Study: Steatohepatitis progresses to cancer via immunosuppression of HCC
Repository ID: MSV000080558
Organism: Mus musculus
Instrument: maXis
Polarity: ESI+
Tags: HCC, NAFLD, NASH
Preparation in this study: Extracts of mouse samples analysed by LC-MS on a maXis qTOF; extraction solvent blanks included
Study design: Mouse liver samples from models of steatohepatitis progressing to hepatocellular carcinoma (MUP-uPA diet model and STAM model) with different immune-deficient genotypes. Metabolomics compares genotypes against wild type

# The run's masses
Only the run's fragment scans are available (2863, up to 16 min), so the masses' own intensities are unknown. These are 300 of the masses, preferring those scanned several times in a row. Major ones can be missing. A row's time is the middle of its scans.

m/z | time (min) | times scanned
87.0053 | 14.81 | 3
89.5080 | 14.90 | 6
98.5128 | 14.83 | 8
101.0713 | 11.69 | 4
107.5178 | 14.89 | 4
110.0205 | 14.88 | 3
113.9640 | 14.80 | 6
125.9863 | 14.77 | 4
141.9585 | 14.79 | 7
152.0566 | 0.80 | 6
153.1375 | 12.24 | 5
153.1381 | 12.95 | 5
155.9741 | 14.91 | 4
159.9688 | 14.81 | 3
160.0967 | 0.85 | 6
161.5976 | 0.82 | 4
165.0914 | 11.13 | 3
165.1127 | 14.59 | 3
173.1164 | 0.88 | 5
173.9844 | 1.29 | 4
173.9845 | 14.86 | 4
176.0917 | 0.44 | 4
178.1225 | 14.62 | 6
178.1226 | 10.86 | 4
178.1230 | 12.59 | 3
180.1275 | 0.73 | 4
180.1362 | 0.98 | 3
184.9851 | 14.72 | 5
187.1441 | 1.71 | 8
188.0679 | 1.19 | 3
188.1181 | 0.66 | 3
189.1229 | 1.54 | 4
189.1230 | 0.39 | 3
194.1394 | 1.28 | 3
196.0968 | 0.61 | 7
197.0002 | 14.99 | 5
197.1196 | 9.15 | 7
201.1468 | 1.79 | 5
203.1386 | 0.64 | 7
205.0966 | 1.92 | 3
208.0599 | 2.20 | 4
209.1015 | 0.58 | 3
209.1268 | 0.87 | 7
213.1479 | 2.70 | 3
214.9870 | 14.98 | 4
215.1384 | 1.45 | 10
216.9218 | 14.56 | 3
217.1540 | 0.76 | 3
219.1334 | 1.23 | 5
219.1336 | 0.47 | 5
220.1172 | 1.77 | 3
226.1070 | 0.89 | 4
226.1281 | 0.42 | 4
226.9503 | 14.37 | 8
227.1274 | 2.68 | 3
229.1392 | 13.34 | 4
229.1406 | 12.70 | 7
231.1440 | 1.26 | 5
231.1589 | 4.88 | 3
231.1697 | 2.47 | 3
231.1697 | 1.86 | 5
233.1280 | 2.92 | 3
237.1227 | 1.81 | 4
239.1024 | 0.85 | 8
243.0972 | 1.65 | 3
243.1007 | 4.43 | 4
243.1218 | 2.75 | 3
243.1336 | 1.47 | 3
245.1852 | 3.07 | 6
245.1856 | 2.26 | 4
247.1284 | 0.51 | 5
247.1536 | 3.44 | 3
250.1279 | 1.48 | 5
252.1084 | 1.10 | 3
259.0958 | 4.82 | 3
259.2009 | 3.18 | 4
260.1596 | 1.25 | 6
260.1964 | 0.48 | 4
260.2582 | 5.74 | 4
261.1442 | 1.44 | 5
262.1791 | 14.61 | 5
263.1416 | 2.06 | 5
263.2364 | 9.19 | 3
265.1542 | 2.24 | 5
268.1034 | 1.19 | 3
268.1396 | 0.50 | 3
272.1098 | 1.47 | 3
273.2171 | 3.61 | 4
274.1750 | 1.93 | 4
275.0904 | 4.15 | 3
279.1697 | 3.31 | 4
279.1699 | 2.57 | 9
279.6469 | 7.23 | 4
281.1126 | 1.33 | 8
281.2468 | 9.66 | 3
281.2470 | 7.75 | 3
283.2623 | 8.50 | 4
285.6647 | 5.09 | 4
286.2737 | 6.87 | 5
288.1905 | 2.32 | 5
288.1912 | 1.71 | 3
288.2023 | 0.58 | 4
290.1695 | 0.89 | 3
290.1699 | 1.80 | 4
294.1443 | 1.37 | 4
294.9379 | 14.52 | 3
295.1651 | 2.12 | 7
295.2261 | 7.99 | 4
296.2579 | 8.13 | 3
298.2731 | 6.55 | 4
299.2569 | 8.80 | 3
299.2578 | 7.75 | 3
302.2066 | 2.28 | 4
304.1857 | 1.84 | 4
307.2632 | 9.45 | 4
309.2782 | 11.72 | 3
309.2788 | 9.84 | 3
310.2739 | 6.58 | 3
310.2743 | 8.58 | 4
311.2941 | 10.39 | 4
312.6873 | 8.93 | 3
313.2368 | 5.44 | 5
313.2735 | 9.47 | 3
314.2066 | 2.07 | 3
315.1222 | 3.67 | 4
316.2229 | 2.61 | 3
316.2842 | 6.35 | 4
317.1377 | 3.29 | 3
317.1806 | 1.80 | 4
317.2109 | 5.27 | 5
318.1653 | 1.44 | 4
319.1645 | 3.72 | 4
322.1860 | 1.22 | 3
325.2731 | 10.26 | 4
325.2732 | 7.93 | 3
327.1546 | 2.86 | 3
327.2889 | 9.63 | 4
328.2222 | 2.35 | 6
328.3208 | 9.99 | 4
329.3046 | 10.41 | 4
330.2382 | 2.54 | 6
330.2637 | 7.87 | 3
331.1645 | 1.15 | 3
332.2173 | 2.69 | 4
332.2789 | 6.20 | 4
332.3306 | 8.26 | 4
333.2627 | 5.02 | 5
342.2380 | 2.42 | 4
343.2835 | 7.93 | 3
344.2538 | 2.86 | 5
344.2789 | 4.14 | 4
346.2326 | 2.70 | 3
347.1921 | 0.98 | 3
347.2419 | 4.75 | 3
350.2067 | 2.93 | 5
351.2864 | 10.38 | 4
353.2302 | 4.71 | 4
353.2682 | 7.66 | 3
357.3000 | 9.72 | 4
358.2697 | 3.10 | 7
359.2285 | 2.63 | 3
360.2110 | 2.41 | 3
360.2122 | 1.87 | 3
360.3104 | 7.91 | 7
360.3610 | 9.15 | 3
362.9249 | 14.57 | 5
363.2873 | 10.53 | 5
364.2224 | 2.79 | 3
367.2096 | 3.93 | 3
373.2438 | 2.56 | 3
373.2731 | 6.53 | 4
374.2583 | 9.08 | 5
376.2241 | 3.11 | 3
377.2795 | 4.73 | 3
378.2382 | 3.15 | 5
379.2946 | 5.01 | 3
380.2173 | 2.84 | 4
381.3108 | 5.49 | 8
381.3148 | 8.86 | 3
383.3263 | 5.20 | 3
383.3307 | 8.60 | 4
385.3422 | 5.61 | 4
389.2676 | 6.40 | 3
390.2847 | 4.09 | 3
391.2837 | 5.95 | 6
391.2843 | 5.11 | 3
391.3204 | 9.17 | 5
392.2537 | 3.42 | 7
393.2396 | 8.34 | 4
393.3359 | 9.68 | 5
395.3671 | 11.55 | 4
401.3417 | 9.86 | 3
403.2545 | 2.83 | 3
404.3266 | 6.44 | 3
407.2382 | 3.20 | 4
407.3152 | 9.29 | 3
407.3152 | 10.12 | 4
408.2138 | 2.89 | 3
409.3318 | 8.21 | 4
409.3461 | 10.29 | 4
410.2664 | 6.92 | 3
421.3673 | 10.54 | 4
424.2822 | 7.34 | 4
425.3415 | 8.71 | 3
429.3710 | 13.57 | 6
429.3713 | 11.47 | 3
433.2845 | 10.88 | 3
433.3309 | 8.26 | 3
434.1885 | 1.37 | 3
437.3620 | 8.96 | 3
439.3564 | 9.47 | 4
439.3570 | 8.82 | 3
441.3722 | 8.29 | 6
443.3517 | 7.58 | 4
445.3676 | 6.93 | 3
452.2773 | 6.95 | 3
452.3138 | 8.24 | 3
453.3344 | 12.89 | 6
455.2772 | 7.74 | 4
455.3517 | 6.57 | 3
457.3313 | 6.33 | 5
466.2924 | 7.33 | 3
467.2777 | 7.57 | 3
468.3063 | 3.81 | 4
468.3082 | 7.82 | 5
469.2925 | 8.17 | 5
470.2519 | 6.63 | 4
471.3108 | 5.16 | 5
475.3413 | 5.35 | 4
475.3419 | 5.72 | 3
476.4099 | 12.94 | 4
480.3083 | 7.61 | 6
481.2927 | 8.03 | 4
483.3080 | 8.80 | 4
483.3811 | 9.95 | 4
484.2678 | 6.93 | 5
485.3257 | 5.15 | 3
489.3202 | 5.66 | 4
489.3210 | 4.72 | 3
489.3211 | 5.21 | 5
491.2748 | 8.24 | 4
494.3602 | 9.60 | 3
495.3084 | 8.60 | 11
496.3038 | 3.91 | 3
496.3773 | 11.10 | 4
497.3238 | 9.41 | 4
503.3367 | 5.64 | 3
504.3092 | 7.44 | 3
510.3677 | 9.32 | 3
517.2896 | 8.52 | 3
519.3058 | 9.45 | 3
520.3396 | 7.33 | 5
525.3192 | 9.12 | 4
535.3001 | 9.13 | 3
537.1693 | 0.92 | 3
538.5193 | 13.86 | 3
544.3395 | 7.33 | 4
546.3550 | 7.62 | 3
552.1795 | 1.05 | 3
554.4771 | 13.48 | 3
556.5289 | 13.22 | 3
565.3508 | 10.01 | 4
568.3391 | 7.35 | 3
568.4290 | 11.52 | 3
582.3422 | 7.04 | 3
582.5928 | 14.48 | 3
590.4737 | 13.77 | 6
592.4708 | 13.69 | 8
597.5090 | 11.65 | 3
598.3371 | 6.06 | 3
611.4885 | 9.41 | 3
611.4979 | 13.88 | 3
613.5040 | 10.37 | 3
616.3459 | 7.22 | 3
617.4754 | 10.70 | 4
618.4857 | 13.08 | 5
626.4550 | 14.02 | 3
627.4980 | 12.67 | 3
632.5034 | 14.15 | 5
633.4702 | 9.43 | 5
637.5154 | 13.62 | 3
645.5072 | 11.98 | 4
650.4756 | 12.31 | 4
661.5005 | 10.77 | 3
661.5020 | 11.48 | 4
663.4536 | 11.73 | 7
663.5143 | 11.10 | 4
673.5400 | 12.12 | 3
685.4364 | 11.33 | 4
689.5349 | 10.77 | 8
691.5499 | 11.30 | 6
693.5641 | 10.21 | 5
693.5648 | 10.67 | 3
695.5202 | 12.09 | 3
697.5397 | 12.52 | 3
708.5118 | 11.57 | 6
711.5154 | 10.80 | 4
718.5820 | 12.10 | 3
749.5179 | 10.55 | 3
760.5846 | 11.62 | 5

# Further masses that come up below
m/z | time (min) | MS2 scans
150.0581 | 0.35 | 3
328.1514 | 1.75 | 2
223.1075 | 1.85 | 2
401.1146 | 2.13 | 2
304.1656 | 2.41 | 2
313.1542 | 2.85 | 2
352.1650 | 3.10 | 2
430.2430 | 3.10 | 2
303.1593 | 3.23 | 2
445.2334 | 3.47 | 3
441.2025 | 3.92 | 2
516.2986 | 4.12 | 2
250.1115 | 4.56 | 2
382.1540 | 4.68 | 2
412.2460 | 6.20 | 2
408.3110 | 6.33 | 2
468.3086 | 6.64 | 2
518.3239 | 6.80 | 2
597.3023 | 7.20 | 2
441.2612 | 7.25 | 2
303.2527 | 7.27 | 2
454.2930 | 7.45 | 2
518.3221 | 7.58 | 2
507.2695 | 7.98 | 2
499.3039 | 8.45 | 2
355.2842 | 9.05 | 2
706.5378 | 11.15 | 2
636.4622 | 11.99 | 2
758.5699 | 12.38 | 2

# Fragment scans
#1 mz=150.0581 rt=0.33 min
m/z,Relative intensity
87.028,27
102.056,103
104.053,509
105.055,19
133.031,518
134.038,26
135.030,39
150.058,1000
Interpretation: [M+H]+ of C5H11NO2S: Methionine, CSCCC(N)C(=O)O. Class: Carboxylic acids and derivatives.
Possible structures for C5H11NO2S [M+H]+ (probability): Methionine, CSCCC(N)C(=O)O (0.91); something else (0.09)
Peak formulas, by exact mass: 102.056: C4H8NO2+ loss of CH4S; 104.053: C4H10NS+ loss of CH2O2; 133.031: C5H9O2S+ loss of NH3; 150.058: C5H12NO2S+ precursor

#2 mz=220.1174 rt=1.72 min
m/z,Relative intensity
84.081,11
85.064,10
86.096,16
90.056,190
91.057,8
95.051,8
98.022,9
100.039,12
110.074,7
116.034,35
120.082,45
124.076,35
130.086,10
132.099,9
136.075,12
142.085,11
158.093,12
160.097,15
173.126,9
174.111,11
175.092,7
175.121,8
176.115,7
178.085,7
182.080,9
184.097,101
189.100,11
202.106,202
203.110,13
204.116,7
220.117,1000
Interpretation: [M+H]+ of C9H17NO5, probably pantothenic acid, CC(C)(CO)C(O)C(=O)NCCC(=O)O.
Possible structures for C9H17NO5 [M+H]+ (probability): pantothenic acid, CC(C)(CO)C(O)C(=O)NCCC(=O)O (0.82); something else (0.18)
Peak formulas, by exact mass: 84.081: C5H10N+; 85.064: C5H9O+; 86.096: C5H12N+; 90.056: C3H8NO2+; 100.039: C4H6NO2+; 116.034: C4H6NO3+; 124.076: C7H10NO+; 130.086: C6H12NO2+ loss of C3H6O3; 136.075: C8H10NO+; 142.085: C7H12NO2+ loss of C2H6O3; 160.097: C7H14NO3+ loss of C2H4O2; 174.111: C8H16NO3+ loss of CH2O2; 184.097: C9H14NO3+ loss of 2 H2O; 202.106: C9H16NO4+ loss of H2O; 220.117: C9H18NO5+ precursor

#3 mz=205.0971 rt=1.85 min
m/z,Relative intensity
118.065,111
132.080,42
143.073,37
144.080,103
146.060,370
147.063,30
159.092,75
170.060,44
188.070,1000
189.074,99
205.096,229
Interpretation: Neutral formula C11H12N2O2 ([M+H]+); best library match Tryptophan, SMILES NC(Cc1c[nH]c2ccccc12)C(=O)O. The isomer O=C(O)CNCc1c[nH]c2ccccc12 fits about as well.
Peak formulas, by exact mass: 118.065: C8H8N+ loss of C3H5NO2; 132.080: C9H10N+ loss of C2H3NO2; 144.080: C10H10N+ loss of CH3NO2; 146.060: C9H8NO+ loss of C2H5NO; 159.092: C10H11N2+ loss of CH2O2; 170.060: C11H8NO+ loss of H2O + NH3; 188.070: C11H10NO2+ loss of NH3; 205.096: C11H13N2O2+ precursor

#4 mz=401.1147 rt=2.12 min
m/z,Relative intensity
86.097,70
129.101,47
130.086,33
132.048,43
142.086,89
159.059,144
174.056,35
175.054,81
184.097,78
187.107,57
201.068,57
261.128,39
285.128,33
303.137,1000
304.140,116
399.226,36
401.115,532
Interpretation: [M+H]+ of C13H25N2O8PS; best candidate, uncertain: S-acetylphosphopantotheine, CC(=O)SCCNC(=O)CCNC(=O)C(O)C(C)(C)COP(=O)(O)O. Class: Carboxylic acids and derivatives.
Possible structures for C13H25N2O8PS [M+H]+ (probability): S-acetylphosphopantotheine, CC(=O)SCCNC(=O)CCNC(=O)C(O)C(C)(C)COP(=O)(O)O (0.65); something else (0.35)
Peak formulas, by exact mass: 86.097: C5H12N+; 129.101: C6H13N2O+; 132.048: C5H10NOS+; 142.086: C7H12NO2+; 159.059: C6H11N2OS+; 175.054: C6H11N2O2S+; 184.097: C9H14NO3+; 187.107: C8H15N2O3+; 201.068: C8H13N2O2S+; 303.137: C13H23N2O4S+ loss of H3PO4; 401.115: C13H26N2O8PS+ precursor

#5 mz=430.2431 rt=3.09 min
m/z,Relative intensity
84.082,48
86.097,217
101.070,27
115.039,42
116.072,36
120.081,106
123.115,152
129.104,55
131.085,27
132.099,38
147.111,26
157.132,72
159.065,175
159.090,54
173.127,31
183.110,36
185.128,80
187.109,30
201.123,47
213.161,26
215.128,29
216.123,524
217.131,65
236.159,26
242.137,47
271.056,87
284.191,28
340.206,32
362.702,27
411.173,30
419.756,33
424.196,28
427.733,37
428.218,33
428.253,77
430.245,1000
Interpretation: [M+H]+ of C21H35NO8; best candidate, uncertain: COC(=O)CCC(=O)OCCN1C(C)(C)CC(OC(=O)CCC(=O)OC)CC1(C)C. Class: Carboxylic acids and derivatives. A better scan would help confirm this.
Possible structures for C21H35NO8 [M+H]+ (probability): COC(=O)CCC(=O)OCCN1C(C)(C)CC(OC(=O)CCC(=O)OC)CC1(C)C (0.63); something else (0.37)
Peak formulas, by exact mass: 86.097: C5H12N+; 115.039: C5H7O3+; 120.081: C8H10N+; 131.085: C10H11+; 159.065: C7H11O4+; 215.128: C11H19O4+; 216.123: C10H18NO4+; 242.137: C12H20NO4+; 430.245: C21H36NO8+ precursor

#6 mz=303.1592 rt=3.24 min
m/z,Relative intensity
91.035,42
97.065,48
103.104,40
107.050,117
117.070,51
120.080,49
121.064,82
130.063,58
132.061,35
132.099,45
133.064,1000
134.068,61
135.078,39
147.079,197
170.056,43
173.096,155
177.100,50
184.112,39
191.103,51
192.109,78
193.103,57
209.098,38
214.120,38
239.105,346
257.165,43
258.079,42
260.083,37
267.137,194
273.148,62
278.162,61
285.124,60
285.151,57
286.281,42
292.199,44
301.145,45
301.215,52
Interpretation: [M+H]+ of C18H22O4; best candidate, uncertain: Enterodiol, OCC(Cc1cccc(O)c1)C(CO)Cc1cccc(O)c1.
Possible structures for C18H22O4 [M+H]+ (probability): Enterodiol, OCC(Cc1cccc(O)c1)C(CO)Cc1cccc(O)c1 (0.58); something else (0.42)
Peak formulas, by exact mass: 97.065: C6H9O+; 107.050: C7H7O+; 117.070: C9H9+; 121.064: C8H9O+; 133.064: C9H9O+; 173.096: C12H13O+; 267.137: C18H19O2+ loss of 2 H2O; 273.148: C17H21O3+ loss of CH2O

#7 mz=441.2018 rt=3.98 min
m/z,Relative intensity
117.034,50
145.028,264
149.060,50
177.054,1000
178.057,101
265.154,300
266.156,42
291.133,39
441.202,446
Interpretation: [M+H]+ of Diferuloyl putrescine (C24H28N2O6); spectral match. COc1cc(C=CC(=O)NCCCCNC(=O)C=Cc2ccc(O)c(OC)c2)ccc1O.
Peak formulas, by exact mass: 145.028: C9H5O2+; 149.060: C9H9O2+; 177.054: C10H9O3+ feruloyl acylium; 265.154: C14H21N2O3+; 441.202: C24H29N2O6+ precursor

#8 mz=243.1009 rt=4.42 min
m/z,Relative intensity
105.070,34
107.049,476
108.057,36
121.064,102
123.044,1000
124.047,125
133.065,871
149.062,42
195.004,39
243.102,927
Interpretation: [M+H]+ of Equol (C15H14O3); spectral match. Oc1ccc(C2COc3cc(O)ccc3C2)cc1. Compound class: Isoflavonoids.
Peak formulas, by exact mass: 105.070: C8H9+; 107.049: C7H7O+ hydroxybenzyl; 121.064: C8H9O+; 123.044: C7H7O2+; 133.065: C9H9O+; 243.102: C15H15O3+ precursor

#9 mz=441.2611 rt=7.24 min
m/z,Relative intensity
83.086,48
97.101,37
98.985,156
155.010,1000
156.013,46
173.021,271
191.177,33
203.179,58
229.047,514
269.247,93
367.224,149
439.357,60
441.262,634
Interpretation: Likely the lipid LPG O-14:1 (C20H41O8P, [M+H]+).
Peak formulas, by exact mass: 83.086: C6H11+; 155.010: C3H8O5P+; 173.021: C3H10O6P+; 203.179: C15H23+; 229.047: C6H14O7P+; 269.247: C17H33O2+; 367.224: C17H36O6P+ loss of C3H6O2; 441.262: C20H42O8P+ precursor

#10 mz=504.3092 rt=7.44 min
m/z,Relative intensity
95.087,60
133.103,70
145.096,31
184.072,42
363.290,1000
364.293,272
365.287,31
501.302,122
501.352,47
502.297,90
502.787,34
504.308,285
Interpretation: Level 3: LPE 20:3 | C25H46NO7P | [M+H]+.
Peak formulas, by exact mass: 363.290: C23H39O3+; 504.308: C25H47NO7P+ precursor

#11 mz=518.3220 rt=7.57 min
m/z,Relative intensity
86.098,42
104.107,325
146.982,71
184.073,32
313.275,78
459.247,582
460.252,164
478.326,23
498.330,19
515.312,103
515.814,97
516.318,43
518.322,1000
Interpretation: Tentatively the lipid LPC 16:0 (C24H50NO7P, [M+Na]+).
Peak formulas, by exact mass: 104.107: C5H14NO+; 146.982: C2H5NaO4P+; 313.275: C22H35N+•; 459.247: C21H41NaO7P+ loss of C3H9N; 518.322: C24H50NNaO7P+ precursor

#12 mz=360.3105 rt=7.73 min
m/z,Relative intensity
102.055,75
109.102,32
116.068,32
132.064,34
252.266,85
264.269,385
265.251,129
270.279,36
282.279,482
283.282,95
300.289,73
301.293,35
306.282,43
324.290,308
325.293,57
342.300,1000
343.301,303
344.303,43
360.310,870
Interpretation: Tentative: Cer 20:0;O3 (C20H41NO4, [M+H]+).
Peak formulas, by exact mass: 102.055: C4H8NO2+; 109.102: C8H13+; 264.269: C18H34N+; 265.251: C18H33O+; 270.279: C17H36NO+ loss of C3H6O3; 282.279: C18H36NO+ loss of C2H6O3; 300.289: C18H38NO2+ loss of C2H4O2; 324.290: C20H38NO2+ loss of 2 H2O; 342.300: C20H40NO3+ loss of H2O; 360.310: C20H42NO4+ precursor

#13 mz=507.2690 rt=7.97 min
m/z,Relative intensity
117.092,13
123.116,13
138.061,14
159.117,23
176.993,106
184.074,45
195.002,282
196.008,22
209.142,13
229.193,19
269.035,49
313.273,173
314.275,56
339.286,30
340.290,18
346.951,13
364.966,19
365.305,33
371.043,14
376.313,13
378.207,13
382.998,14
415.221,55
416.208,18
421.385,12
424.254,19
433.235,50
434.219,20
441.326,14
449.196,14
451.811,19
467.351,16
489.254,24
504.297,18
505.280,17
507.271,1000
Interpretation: Likely the lipid LPG 16:0 (C22H45O9P, [M+Na]+).
Peak formulas, by exact mass: 123.116: C9H15+; 159.117: C12H15+; 176.993: C3H7NaO5P+; 195.002: C3H9NaO6P+; 313.273: C19H37O3+; 339.286: C19H40NaO3+; 415.221: C19H37NaO6P+ loss of C3H8O3; 433.235: C21H38O7P+; 507.271: C22H45NaO9P+ precursor

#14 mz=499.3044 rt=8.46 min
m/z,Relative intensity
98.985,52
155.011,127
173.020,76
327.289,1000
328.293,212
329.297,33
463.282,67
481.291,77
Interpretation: Tentatively the lipid LPG 17:0 (C23H47O9P, [M+H]+).
Peak formulas, by exact mass: 98.985: H4O4P+; 155.011: C3H8O5P+; 173.020: C3H10O6P+; 327.289: C20H39O3+; 463.282: C23H44O7P+ loss of 2 H2O; 481.291: C23H46O8P+ loss of H2O

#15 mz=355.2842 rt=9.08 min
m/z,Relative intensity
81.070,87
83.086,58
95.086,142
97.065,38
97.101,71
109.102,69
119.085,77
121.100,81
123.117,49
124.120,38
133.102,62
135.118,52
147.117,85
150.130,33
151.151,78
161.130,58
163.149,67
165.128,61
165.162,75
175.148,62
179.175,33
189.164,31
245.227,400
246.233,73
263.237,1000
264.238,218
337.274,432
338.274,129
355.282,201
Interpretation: C21H38O4, [M+H]+: MG 18:2 or an isomer (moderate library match).
Peak formulas, by exact mass: 81.070: C6H9+; 83.086: C6H11+; 95.086: C7H11+; 97.065: C6H9O+; 97.101: C7H13+; 119.085: C9H11+; 121.100: C9H13+; 123.117: C9H15+; 133.102: C10H13+; 147.117: C11H15+; 163.149: C12H19+; 175.148: C13H19+; 189.164: C14H21+; 245.227: C18H29+; 263.237: C18H31O+ loss of C3H8O3; 337.274: C21H37O3+ loss of H2O; 355.282: C21H39O4+ precursor

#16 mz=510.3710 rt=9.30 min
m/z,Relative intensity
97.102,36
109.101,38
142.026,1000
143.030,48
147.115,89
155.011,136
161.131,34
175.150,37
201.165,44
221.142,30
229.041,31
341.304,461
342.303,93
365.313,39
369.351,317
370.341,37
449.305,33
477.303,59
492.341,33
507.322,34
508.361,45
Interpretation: Tentatively CC(C)CCCC(C)C1CCC2C3CC=C4CC(OP(=O)(O)OCCN)CCC4(C)C3CCC12C or a related isomer (C29H52NO4P, [M+H]+). Class: Steroids and steroid derivatives.
Possible structures for C29H52NO4P [M+H]+ (probability): CC(C)CCCC(C)C1CCC2C3CC=C4CC(OP(=O)(O)OCCN)CCC4(C)C3CCC12C (0.15); something else (0.85)
Peak formulas, by exact mass: 142.026: C2H9NO4P+; 369.351: C27H45+

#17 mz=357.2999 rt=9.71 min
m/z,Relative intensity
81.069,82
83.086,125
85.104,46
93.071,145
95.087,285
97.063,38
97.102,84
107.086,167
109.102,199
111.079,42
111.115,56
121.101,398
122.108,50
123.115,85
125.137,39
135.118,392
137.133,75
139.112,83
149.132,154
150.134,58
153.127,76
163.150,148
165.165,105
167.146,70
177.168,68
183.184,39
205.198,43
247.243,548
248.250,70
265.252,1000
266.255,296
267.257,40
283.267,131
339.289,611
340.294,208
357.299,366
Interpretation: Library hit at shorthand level: MG 18:1 | C21H40O4 | [M+H]+. Class: monoacylglycerol.
Peak formulas, by exact mass: 81.069: C6H9+; 83.086: C6H11+; 107.086: C8H11+; 111.079: C7H11O+; 121.101: C9H13+; 137.133: C10H17+; 139.112: C9H15O+; 149.132: C11H17+; 153.127: C10H17O+; 265.252: C18H33O+ loss of C3H8O3; 339.289: C21H39O3+ loss of H2O; 357.299: C21H41O4+ precursor

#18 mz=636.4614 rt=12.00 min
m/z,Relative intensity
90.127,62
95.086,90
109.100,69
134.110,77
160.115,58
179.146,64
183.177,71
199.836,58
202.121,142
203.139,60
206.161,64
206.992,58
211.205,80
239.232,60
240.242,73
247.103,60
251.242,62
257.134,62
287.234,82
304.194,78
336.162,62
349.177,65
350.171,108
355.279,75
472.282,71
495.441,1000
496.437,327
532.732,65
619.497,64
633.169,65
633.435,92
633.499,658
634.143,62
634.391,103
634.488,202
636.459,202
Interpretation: phosphatidylethanolamine; PE 28:0; C33H66NO8P; [M+H]+.
Peak formulas, by exact mass: 95.086: C7H11+; 211.205: C14H27O+; 349.177: C16H30O6P+; 350.171: C15H29NO6P+; 495.441: C31H59O4+; 496.437: C30H58NO4+; 636.459: C33H67NO8P+ precursor

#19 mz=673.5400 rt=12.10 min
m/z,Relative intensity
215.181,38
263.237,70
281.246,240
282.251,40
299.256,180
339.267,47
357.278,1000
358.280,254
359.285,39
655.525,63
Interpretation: [M+H]+ of C42H72O6; probably CCCCCCCCC=CCCCCCCCC(=O)OC1CCC2(C)C(C1)CC(O)C1C2CC(O)C2(C)C(C(C)CCC(=O)O)CCC12 or a near isomer. Class: Steroids and steroid derivatives.
Peak formulas, by exact mass: 263.237: C18H31O+; 281.246: C18H33O2+; 299.256: C18H35O3+; 339.267: C24H35O+; 357.278: C24H37O2+; 655.525: C42H71O5+ loss of H2O

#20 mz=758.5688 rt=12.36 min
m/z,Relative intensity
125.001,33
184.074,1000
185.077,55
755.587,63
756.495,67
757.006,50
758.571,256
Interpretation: [M+H]+ of PC 34:2, C42H80NO8P (rule-based lipid annotation).
Peak formulas, by exact mass: 184.074: C5H15NO4P+; 758.571: C42H81NO8P+ precursor

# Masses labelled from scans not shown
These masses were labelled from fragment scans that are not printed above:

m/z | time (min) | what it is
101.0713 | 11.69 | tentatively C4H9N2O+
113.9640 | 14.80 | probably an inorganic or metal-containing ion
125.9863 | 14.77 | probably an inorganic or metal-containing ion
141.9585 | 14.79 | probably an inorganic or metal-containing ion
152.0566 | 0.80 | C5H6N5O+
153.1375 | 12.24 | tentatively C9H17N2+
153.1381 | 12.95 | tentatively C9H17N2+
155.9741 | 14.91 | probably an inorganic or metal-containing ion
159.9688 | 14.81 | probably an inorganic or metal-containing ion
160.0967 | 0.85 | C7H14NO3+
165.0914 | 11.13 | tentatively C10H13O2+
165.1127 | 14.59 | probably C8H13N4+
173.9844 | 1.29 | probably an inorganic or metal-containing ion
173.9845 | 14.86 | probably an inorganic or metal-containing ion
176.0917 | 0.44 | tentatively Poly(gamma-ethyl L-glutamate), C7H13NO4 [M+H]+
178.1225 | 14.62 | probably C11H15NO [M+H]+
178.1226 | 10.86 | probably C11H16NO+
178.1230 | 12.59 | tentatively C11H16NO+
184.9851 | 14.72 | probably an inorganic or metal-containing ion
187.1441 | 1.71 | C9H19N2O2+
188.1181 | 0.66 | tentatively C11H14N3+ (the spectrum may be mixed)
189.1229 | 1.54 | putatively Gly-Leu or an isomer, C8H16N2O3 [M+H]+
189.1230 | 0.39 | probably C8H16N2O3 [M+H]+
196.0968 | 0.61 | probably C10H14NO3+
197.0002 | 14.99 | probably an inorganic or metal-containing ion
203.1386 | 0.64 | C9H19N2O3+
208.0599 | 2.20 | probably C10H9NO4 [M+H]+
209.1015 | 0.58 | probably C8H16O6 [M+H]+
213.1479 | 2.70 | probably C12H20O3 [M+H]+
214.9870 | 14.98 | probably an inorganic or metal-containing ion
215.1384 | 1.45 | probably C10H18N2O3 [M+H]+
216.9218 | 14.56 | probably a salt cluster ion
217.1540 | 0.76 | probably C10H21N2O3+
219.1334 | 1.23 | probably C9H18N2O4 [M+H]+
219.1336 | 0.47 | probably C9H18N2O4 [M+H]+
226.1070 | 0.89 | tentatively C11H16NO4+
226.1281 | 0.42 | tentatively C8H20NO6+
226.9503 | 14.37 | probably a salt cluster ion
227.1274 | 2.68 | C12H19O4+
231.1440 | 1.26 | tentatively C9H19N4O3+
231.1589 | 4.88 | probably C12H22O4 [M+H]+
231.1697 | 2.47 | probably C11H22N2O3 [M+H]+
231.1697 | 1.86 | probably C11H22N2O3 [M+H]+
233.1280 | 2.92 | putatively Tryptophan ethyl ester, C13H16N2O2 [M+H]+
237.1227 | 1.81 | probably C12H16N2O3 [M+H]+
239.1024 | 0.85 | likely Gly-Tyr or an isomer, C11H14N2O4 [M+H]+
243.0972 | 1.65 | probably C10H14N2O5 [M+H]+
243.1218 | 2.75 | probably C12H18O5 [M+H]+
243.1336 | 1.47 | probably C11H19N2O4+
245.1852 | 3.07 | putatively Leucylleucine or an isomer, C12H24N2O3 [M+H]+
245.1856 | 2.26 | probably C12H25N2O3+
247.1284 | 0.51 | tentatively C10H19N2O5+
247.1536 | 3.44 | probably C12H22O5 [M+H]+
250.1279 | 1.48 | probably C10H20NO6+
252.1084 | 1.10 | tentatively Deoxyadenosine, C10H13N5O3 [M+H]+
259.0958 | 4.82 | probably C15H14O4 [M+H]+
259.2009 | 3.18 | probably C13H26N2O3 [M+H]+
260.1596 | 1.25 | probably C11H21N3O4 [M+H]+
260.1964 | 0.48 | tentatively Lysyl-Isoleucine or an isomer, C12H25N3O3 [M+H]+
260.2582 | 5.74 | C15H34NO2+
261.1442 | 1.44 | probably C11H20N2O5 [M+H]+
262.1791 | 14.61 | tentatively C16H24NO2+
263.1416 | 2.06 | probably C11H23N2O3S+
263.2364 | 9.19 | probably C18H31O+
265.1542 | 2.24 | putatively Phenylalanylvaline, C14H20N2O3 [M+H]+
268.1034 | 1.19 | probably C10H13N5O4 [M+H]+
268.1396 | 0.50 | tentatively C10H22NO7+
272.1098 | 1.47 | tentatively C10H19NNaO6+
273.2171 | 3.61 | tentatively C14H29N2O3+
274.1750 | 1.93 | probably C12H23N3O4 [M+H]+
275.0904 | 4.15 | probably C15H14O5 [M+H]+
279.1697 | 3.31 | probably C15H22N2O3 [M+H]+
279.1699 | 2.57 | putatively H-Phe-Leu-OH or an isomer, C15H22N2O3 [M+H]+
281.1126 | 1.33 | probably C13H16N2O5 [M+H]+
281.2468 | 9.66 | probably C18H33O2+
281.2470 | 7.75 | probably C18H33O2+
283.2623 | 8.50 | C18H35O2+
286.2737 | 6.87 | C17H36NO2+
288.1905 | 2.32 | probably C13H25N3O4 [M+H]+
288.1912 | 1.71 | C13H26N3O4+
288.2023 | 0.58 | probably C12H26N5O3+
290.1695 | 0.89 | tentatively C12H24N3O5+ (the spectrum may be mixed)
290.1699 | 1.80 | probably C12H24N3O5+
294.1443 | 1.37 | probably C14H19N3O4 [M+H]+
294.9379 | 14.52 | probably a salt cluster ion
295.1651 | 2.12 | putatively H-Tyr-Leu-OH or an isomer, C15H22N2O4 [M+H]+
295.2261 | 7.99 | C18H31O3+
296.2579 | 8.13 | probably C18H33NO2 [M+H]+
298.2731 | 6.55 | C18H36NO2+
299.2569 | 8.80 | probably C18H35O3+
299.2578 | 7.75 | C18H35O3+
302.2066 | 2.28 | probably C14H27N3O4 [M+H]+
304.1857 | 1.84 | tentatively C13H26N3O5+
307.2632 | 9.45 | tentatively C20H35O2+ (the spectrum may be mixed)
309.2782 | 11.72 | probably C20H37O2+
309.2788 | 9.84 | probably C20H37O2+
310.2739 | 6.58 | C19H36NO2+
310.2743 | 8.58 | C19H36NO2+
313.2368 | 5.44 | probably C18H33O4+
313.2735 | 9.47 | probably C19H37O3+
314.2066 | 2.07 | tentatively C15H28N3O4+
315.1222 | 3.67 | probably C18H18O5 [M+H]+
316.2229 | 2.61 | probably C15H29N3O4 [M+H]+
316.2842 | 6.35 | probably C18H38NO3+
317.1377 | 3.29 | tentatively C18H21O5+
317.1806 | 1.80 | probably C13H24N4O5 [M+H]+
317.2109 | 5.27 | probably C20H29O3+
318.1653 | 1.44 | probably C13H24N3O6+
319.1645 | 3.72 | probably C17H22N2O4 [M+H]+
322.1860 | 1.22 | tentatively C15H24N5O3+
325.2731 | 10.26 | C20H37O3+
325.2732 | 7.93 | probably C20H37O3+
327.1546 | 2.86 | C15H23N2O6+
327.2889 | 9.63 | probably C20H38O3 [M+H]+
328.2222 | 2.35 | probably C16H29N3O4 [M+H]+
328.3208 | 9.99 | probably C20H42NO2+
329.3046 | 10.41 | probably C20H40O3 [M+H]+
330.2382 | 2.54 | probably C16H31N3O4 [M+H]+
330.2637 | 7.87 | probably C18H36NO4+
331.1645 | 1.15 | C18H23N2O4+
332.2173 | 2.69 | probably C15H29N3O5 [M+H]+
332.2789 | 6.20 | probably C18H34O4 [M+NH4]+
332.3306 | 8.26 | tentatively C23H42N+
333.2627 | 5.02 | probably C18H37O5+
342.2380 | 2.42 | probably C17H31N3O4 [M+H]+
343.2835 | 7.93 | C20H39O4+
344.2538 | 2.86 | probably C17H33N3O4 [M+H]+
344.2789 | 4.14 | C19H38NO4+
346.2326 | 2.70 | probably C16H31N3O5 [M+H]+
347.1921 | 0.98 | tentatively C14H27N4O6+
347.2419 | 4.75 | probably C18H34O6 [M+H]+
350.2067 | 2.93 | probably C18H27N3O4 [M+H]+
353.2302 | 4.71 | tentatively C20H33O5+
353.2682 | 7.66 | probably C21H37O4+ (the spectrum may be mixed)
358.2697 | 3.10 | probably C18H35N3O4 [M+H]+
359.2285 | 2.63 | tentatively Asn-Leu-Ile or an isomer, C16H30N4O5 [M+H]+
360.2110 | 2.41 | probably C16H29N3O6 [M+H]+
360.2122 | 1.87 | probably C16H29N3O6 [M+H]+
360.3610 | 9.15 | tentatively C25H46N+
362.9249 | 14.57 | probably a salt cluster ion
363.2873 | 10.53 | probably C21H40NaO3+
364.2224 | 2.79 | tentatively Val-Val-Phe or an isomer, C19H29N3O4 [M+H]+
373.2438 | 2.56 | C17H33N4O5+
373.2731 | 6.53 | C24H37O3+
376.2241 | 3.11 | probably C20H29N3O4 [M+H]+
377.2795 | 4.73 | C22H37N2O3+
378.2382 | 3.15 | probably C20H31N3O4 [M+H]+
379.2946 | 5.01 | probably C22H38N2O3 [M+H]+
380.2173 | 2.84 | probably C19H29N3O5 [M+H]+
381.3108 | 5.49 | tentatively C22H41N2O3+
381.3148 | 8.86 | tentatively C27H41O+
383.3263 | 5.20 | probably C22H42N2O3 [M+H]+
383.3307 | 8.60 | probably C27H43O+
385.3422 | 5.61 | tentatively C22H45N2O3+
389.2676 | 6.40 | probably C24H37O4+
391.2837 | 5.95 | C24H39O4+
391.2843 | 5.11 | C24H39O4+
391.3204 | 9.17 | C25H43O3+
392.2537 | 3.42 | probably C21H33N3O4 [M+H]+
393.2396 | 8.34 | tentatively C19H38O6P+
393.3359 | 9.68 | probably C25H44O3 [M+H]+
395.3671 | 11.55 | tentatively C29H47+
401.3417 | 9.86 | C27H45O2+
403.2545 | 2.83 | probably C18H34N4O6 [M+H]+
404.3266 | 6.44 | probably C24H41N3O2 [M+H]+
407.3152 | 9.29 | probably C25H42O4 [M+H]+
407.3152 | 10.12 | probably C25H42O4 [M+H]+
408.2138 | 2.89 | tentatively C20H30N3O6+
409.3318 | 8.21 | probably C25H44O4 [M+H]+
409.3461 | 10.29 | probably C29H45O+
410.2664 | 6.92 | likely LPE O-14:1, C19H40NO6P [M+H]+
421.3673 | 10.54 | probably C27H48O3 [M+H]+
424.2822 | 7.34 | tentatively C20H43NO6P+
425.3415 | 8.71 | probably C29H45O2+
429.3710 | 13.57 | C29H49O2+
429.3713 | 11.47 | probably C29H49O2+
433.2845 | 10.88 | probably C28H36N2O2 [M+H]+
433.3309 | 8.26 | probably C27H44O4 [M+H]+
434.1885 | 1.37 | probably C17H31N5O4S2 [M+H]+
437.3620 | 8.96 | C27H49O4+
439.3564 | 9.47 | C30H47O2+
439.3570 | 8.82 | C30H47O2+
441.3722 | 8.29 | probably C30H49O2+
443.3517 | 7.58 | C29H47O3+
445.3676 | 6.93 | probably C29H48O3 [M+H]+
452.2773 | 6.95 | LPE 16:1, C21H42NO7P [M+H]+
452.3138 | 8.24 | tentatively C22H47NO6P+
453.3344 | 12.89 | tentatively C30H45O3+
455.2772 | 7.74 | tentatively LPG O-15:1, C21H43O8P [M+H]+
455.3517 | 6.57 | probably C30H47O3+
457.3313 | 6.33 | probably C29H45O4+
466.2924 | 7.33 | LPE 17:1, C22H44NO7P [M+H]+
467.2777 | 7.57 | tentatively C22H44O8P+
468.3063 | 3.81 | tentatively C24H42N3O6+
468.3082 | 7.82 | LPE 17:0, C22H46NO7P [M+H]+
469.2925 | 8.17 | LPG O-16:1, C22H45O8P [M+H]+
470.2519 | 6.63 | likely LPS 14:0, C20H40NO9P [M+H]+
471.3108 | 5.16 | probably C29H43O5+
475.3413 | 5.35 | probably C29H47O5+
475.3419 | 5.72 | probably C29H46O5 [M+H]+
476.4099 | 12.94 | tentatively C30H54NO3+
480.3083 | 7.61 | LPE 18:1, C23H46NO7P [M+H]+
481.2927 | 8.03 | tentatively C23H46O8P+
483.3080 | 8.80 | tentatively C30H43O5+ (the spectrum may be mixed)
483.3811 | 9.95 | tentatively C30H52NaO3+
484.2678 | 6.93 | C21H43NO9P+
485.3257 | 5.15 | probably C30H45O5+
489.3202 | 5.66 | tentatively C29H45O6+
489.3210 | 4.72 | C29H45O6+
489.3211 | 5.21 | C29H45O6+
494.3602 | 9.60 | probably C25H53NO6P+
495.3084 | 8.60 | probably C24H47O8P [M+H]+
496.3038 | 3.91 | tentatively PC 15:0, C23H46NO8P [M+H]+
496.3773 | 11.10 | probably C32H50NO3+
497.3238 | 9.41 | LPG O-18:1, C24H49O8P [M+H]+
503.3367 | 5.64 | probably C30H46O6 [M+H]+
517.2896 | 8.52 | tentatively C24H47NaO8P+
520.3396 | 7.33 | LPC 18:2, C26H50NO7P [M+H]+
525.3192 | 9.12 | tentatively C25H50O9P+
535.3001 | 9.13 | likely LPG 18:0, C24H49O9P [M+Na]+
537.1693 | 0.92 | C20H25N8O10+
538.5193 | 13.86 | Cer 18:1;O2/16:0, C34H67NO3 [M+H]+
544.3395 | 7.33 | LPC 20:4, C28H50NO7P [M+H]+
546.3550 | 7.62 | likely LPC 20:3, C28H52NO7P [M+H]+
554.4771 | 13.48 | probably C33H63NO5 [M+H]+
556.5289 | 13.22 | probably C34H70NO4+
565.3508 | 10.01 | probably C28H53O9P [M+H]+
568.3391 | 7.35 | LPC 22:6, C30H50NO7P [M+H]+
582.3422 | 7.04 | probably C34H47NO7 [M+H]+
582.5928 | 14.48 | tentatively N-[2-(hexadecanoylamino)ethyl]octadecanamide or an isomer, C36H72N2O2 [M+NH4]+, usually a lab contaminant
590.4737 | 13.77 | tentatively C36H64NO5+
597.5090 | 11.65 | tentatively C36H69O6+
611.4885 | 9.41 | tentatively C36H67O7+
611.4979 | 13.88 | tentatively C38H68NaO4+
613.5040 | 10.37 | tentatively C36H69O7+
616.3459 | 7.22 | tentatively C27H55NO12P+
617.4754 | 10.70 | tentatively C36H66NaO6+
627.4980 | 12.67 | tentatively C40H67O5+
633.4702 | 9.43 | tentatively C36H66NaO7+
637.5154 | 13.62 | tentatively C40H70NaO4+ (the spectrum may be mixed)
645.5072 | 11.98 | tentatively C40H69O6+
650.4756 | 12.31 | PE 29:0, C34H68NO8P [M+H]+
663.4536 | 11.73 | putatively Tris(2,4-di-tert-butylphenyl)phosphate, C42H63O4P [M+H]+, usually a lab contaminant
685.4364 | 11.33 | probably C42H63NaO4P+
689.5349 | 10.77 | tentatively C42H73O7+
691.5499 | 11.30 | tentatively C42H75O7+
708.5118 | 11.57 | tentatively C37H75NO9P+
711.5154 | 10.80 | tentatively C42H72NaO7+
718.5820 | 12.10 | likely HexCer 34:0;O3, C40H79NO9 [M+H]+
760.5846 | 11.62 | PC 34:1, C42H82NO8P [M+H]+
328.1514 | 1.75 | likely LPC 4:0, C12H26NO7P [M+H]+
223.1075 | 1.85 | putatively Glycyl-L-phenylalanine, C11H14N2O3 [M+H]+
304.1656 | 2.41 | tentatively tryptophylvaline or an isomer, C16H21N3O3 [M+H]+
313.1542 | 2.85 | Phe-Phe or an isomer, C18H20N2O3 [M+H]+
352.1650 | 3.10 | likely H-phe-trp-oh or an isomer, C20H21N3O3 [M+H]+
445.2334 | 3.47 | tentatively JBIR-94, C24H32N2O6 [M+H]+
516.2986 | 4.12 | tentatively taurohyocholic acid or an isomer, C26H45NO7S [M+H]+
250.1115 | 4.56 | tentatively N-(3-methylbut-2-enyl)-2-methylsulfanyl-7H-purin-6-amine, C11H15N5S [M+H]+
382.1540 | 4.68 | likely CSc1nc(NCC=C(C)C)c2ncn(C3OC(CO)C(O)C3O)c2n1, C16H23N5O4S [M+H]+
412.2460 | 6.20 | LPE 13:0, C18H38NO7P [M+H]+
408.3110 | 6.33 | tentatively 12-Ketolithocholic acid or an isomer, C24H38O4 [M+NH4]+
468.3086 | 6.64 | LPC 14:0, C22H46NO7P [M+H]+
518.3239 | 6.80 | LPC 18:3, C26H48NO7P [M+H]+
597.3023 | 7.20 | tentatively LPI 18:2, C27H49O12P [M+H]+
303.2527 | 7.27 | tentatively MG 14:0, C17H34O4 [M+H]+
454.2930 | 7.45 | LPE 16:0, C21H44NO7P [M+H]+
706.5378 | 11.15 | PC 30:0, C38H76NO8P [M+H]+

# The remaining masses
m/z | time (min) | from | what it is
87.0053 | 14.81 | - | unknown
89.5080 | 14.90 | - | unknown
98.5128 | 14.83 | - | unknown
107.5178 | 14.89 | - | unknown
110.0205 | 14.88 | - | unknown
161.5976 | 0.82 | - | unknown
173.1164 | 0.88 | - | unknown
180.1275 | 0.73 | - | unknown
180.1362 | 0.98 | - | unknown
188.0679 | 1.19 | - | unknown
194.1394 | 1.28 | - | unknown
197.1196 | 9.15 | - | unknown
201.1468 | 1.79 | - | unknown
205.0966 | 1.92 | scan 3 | putatively Tryptophan or an isomer, C11H12N2O2 [M+H]+
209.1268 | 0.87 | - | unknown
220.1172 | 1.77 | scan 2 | likely pantothenic acid, C9H17NO5 [M+H]+
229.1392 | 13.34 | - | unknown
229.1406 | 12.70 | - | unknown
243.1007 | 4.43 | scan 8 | putatively Equol, C15H14O3 [M+H]+
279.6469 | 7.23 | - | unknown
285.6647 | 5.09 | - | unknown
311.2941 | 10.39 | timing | probably [M+H-H2O]+ of the molecule that gives 329.3046 (C20H40O3)
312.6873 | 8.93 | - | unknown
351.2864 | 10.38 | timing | probably [M+Na]+ of the molecule that gives 329.3046 (C20H40O3)
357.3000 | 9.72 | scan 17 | putatively MG 18:1, C21H40O4 [M+H]+
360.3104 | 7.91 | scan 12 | tentatively Cer 20:0;O3 or an isomer, C20H41NO4 [M+H]+
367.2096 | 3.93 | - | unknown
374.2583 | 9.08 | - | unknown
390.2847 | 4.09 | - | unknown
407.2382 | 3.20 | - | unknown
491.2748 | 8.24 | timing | probably [M+Na]+ of the molecule that gives 469.2925 (LPG O-16:1)
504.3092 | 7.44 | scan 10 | LPE 20:3, C25H46NO7P [M+H]+
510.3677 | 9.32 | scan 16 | tentatively CC(C)CCCC(C)C1CCC2C3CC=C4CC(OP(=O)(O)OCCN)CCC4(C)C3CCC12C or an isomer, C29H52NO4P [M+H]+
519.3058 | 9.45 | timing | probably [M+Na]+ of the molecule that gives 497.3238 (LPG O-18:1)
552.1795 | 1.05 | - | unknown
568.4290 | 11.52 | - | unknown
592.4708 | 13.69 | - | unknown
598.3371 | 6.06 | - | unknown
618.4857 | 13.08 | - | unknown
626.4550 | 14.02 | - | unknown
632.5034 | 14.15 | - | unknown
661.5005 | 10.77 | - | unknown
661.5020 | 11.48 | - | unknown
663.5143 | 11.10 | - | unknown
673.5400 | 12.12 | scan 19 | likely CCCCCCCCC=CCCCCCCCC(=O)OC1CCC2(C)C(C1)CC(O)C1C2CC(O)C2(C)C(C(C)CCC(=O)O)CCC12 or an isomer, C42H72O6 [M+H]+
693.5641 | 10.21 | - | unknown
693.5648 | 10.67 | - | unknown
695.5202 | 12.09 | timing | probably [M+Na]+ of the molecule that gives 673.5400 (C42H72O6)
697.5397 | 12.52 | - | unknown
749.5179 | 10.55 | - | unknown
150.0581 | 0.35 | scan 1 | Methionine, C5H11NO2S [M+H]+
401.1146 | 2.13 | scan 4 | tentatively S-acetylphosphopantotheine, C13H25N2O8PS [M+H]+
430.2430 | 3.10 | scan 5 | tentatively COC(=O)CCC(=O)OCCN1C(C)(C)CC(OC(=O)CCC(=O)OC)CC1(C)C, C21H35NO8 [M+H]+, usually a lab contaminant
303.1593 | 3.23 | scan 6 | tentatively Enterodiol, C18H22O4 [M+H]+
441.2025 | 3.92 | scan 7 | putatively Diferuloyl putrescine, C24H28N2O6 [M+H]+
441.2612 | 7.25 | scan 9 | likely LPG O-14:1, C20H41O8P [M+H]+
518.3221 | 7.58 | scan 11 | tentatively LPC 16:0, C24H50NO7P [M+Na]+
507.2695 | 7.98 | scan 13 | likely LPG 16:0, C22H45O9P [M+Na]+
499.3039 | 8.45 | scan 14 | tentatively LPG 17:0, C23H47O9P [M+H]+
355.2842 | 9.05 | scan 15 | tentatively MG 18:2 or an isomer, C21H38O4 [M+H]+
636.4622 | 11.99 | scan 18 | PE 28:0, C33H66NO8P [M+H]+
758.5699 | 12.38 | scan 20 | PC 34:2, C42H80NO8P [M+H]+

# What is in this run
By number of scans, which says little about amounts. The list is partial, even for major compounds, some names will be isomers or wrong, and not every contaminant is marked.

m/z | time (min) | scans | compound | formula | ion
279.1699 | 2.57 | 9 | putatively H-Phe-Leu-OH or an isomer | C15H22N2O3 | [M+H]+
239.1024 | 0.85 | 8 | likely Gly-Tyr or an isomer | C11H14N2O4 | [M+H]+
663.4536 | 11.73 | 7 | putatively Tris(2,4-di-tert-butylphenyl)phosphate, usually a lab contaminant | C42H63O4P | [M+H]+
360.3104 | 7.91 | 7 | tentatively Cer 20:0;O3 or an isomer | C20H41NO4 | [M+H]+
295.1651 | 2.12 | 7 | putatively H-Tyr-Leu-OH or an isomer | C15H22N2O4 | [M+H]+
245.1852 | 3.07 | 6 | putatively Leucylleucine or an isomer | C12H24N2O3 | [M+H]+
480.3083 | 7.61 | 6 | LPE 18:1 | C23H46NO7P | [M+H]+
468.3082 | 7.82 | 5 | LPE 17:0 | C22H46NO7P | [M+H]+
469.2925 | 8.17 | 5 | LPG O-16:1 | C22H45O8P | [M+H]+
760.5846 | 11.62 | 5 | PC 34:1 | C42H82NO8P | [M+H]+
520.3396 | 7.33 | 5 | LPC 18:2 | C26H50NO7P | [M+H]+
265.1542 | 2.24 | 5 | putatively Phenylalanylvaline | C14H20N2O3 | [M+H]+
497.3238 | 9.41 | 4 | LPG O-18:1 | C24H49O8P | [M+H]+
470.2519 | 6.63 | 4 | likely LPS 14:0 | C20H40NO9P | [M+H]+
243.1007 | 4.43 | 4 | putatively Equol | C15H14O3 | [M+H]+
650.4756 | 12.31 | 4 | PE 29:0 | C34H68NO8P | [M+H]+
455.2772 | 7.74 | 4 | tentatively LPG O-15:1 | C21H43O8P | [M+H]+
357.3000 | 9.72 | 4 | putatively MG 18:1 | C21H40O4 | [M+H]+
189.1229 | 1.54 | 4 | putatively Gly-Leu or an isomer | C8H16N2O3 | [M+H]+
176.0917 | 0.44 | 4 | tentatively Poly(gamma-ethyl L-glutamate) | C7H13NO4 | [M+H]+
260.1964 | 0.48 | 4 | tentatively Lysyl-Isoleucine or an isomer | C12H25N3O3 | [M+H]+
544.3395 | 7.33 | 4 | LPC 20:4 | C28H50NO7P | [M+H]+
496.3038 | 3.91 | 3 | tentatively PC 15:0 | C23H46NO8P | [M+H]+
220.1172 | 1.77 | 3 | likely pantothenic acid | C9H17NO5 | [M+H]+
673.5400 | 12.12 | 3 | likely CCCCCCCCC=CCCCCCCCC(=O)OC1CCC2(C)C(C1)CC(O)C1C2CC(O)C2(C)C(C(C)CCC(=O)O)CCC12 or an isomer | C42H72O6 | [M+H]+
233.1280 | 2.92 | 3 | putatively Tryptophan ethyl ester | C13H16N2O2 | [M+H]+
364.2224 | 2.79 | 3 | tentatively Val-Val-Phe or an isomer | C19H29N3O4 | [M+H]+
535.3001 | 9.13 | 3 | likely LPG 18:0 | C24H49O9P | [M+Na]+
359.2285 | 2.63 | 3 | tentatively Asn-Leu-Ile or an isomer | C16H30N4O5 | [M+H]+
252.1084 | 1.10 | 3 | tentatively Deoxyadenosine | C10H13N5O3 | [M+H]+
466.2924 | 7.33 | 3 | LPE 17:1 | C22H44NO7P | [M+H]+
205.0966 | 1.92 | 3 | putatively Tryptophan or an isomer | C11H12N2O2 | [M+H]+
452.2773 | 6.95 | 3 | LPE 16:1 | C21H42NO7P | [M+H]+
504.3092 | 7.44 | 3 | LPE 20:3 | C25H46NO7P | [M+H]+
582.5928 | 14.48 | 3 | tentatively N-[2-(hexadecanoylamino)ethyl]octadecanamide or an isomer, usually a lab contaminant | C36H72N2O2 | [M+NH4]+
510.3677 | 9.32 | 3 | tentatively CC(C)CCCC(C)C1CCC2C3CC=C4CC(OP(=O)(O)OCCN)CCC4(C)C3CCC12C or an isomer | C29H52NO4P | [M+H]+
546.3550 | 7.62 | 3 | likely LPC 20:3 | C28H52NO7P | [M+H]+
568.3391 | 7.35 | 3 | LPC 22:6 | C30H50NO7P | [M+H]+
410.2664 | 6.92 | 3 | likely LPE O-14:1 | C19H40NO6P | [M+H]+
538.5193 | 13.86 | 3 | Cer 18:1;O2/16:0 | C34H67NO3 | [M+H]+
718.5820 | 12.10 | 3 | likely HexCer 34:0;O3 | C40H79NO9 | [M+H]+
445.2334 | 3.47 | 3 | tentatively JBIR-94 | C24H32N2O6 | [M+H]+
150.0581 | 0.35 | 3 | Methionine | C5H11NO2S | [M+H]+
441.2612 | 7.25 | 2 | likely LPG O-14:1 | C20H41O8P | [M+H]+
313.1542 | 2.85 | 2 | Phe-Phe or an isomer | C18H20N2O3 | [M+H]+
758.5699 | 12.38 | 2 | PC 34:2 | C42H80NO8P | [M+H]+
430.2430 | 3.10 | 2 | tentatively COC(=O)CCC(=O)OCCN1C(C)(C)CC(OC(=O)CCC(=O)OC)CC1(C)C, usually a lab contaminant | C21H35NO8 | [M+H]+
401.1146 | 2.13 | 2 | tentatively S-acetylphosphopantotheine | C13H25N2O8PS | [M+H]+
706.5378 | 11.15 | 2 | PC 30:0 | C38H76NO8P | [M+H]+
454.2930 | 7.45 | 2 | LPE 16:0 | C21H44NO7P | [M+H]+
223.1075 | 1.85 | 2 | putatively Glycyl-L-phenylalanine | C11H14N2O3 | [M+H]+
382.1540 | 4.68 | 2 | likely CSc1nc(NCC=C(C)C)c2ncn(C3OC(CO)C(O)C3O)c2n1 | C16H23N5O4S | [M+H]+
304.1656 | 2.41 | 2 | tentatively tryptophylvaline or an isomer | C16H21N3O3 | [M+H]+
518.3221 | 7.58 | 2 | tentatively LPC 16:0 | C24H50NO7P | [M+Na]+
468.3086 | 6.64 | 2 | LPC 14:0 | C22H46NO7P | [M+H]+
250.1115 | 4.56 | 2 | tentatively N-(3-methylbut-2-enyl)-2-methylsulfanyl-7H-purin-6-amine | C11H15N5S | [M+H]+
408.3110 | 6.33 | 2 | tentatively 12-Ketolithocholic acid or an isomer | C24H38O4 | [M+NH4]+
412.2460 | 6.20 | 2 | LPE 13:0 | C18H38NO7P | [M+H]+
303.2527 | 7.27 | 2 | tentatively MG 14:0 | C17H34O4 | [M+H]+
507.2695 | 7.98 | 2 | likely LPG 16:0 | C22H45O9P | [M+Na]+
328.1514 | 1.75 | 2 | likely LPC 4:0 | C12H26NO7P | [M+H]+
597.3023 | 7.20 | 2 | tentatively LPI 18:2 | C27H49O12P | [M+H]+
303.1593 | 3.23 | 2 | tentatively Enterodiol | C18H22O4 | [M+H]+
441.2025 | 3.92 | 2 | putatively Diferuloyl putrescine | C24H28N2O6 | [M+H]+
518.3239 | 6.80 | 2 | LPC 18:3 | C26H48NO7P | [M+H]+
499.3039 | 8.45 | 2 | tentatively LPG 17:0 | C23H47O9P | [M+H]+
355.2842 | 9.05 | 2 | tentatively MG 18:2 or an isomer | C21H38O4 | [M+H]+
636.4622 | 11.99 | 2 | PE 28:0 | C33H66NO8P | [M+H]+
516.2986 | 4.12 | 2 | tentatively taurohyocholic acid or an isomer | C26H45NO7S | [M+H]+
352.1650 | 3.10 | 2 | likely H-phe-trp-oh or an isomer | C20H21N3O3 | [M+H]+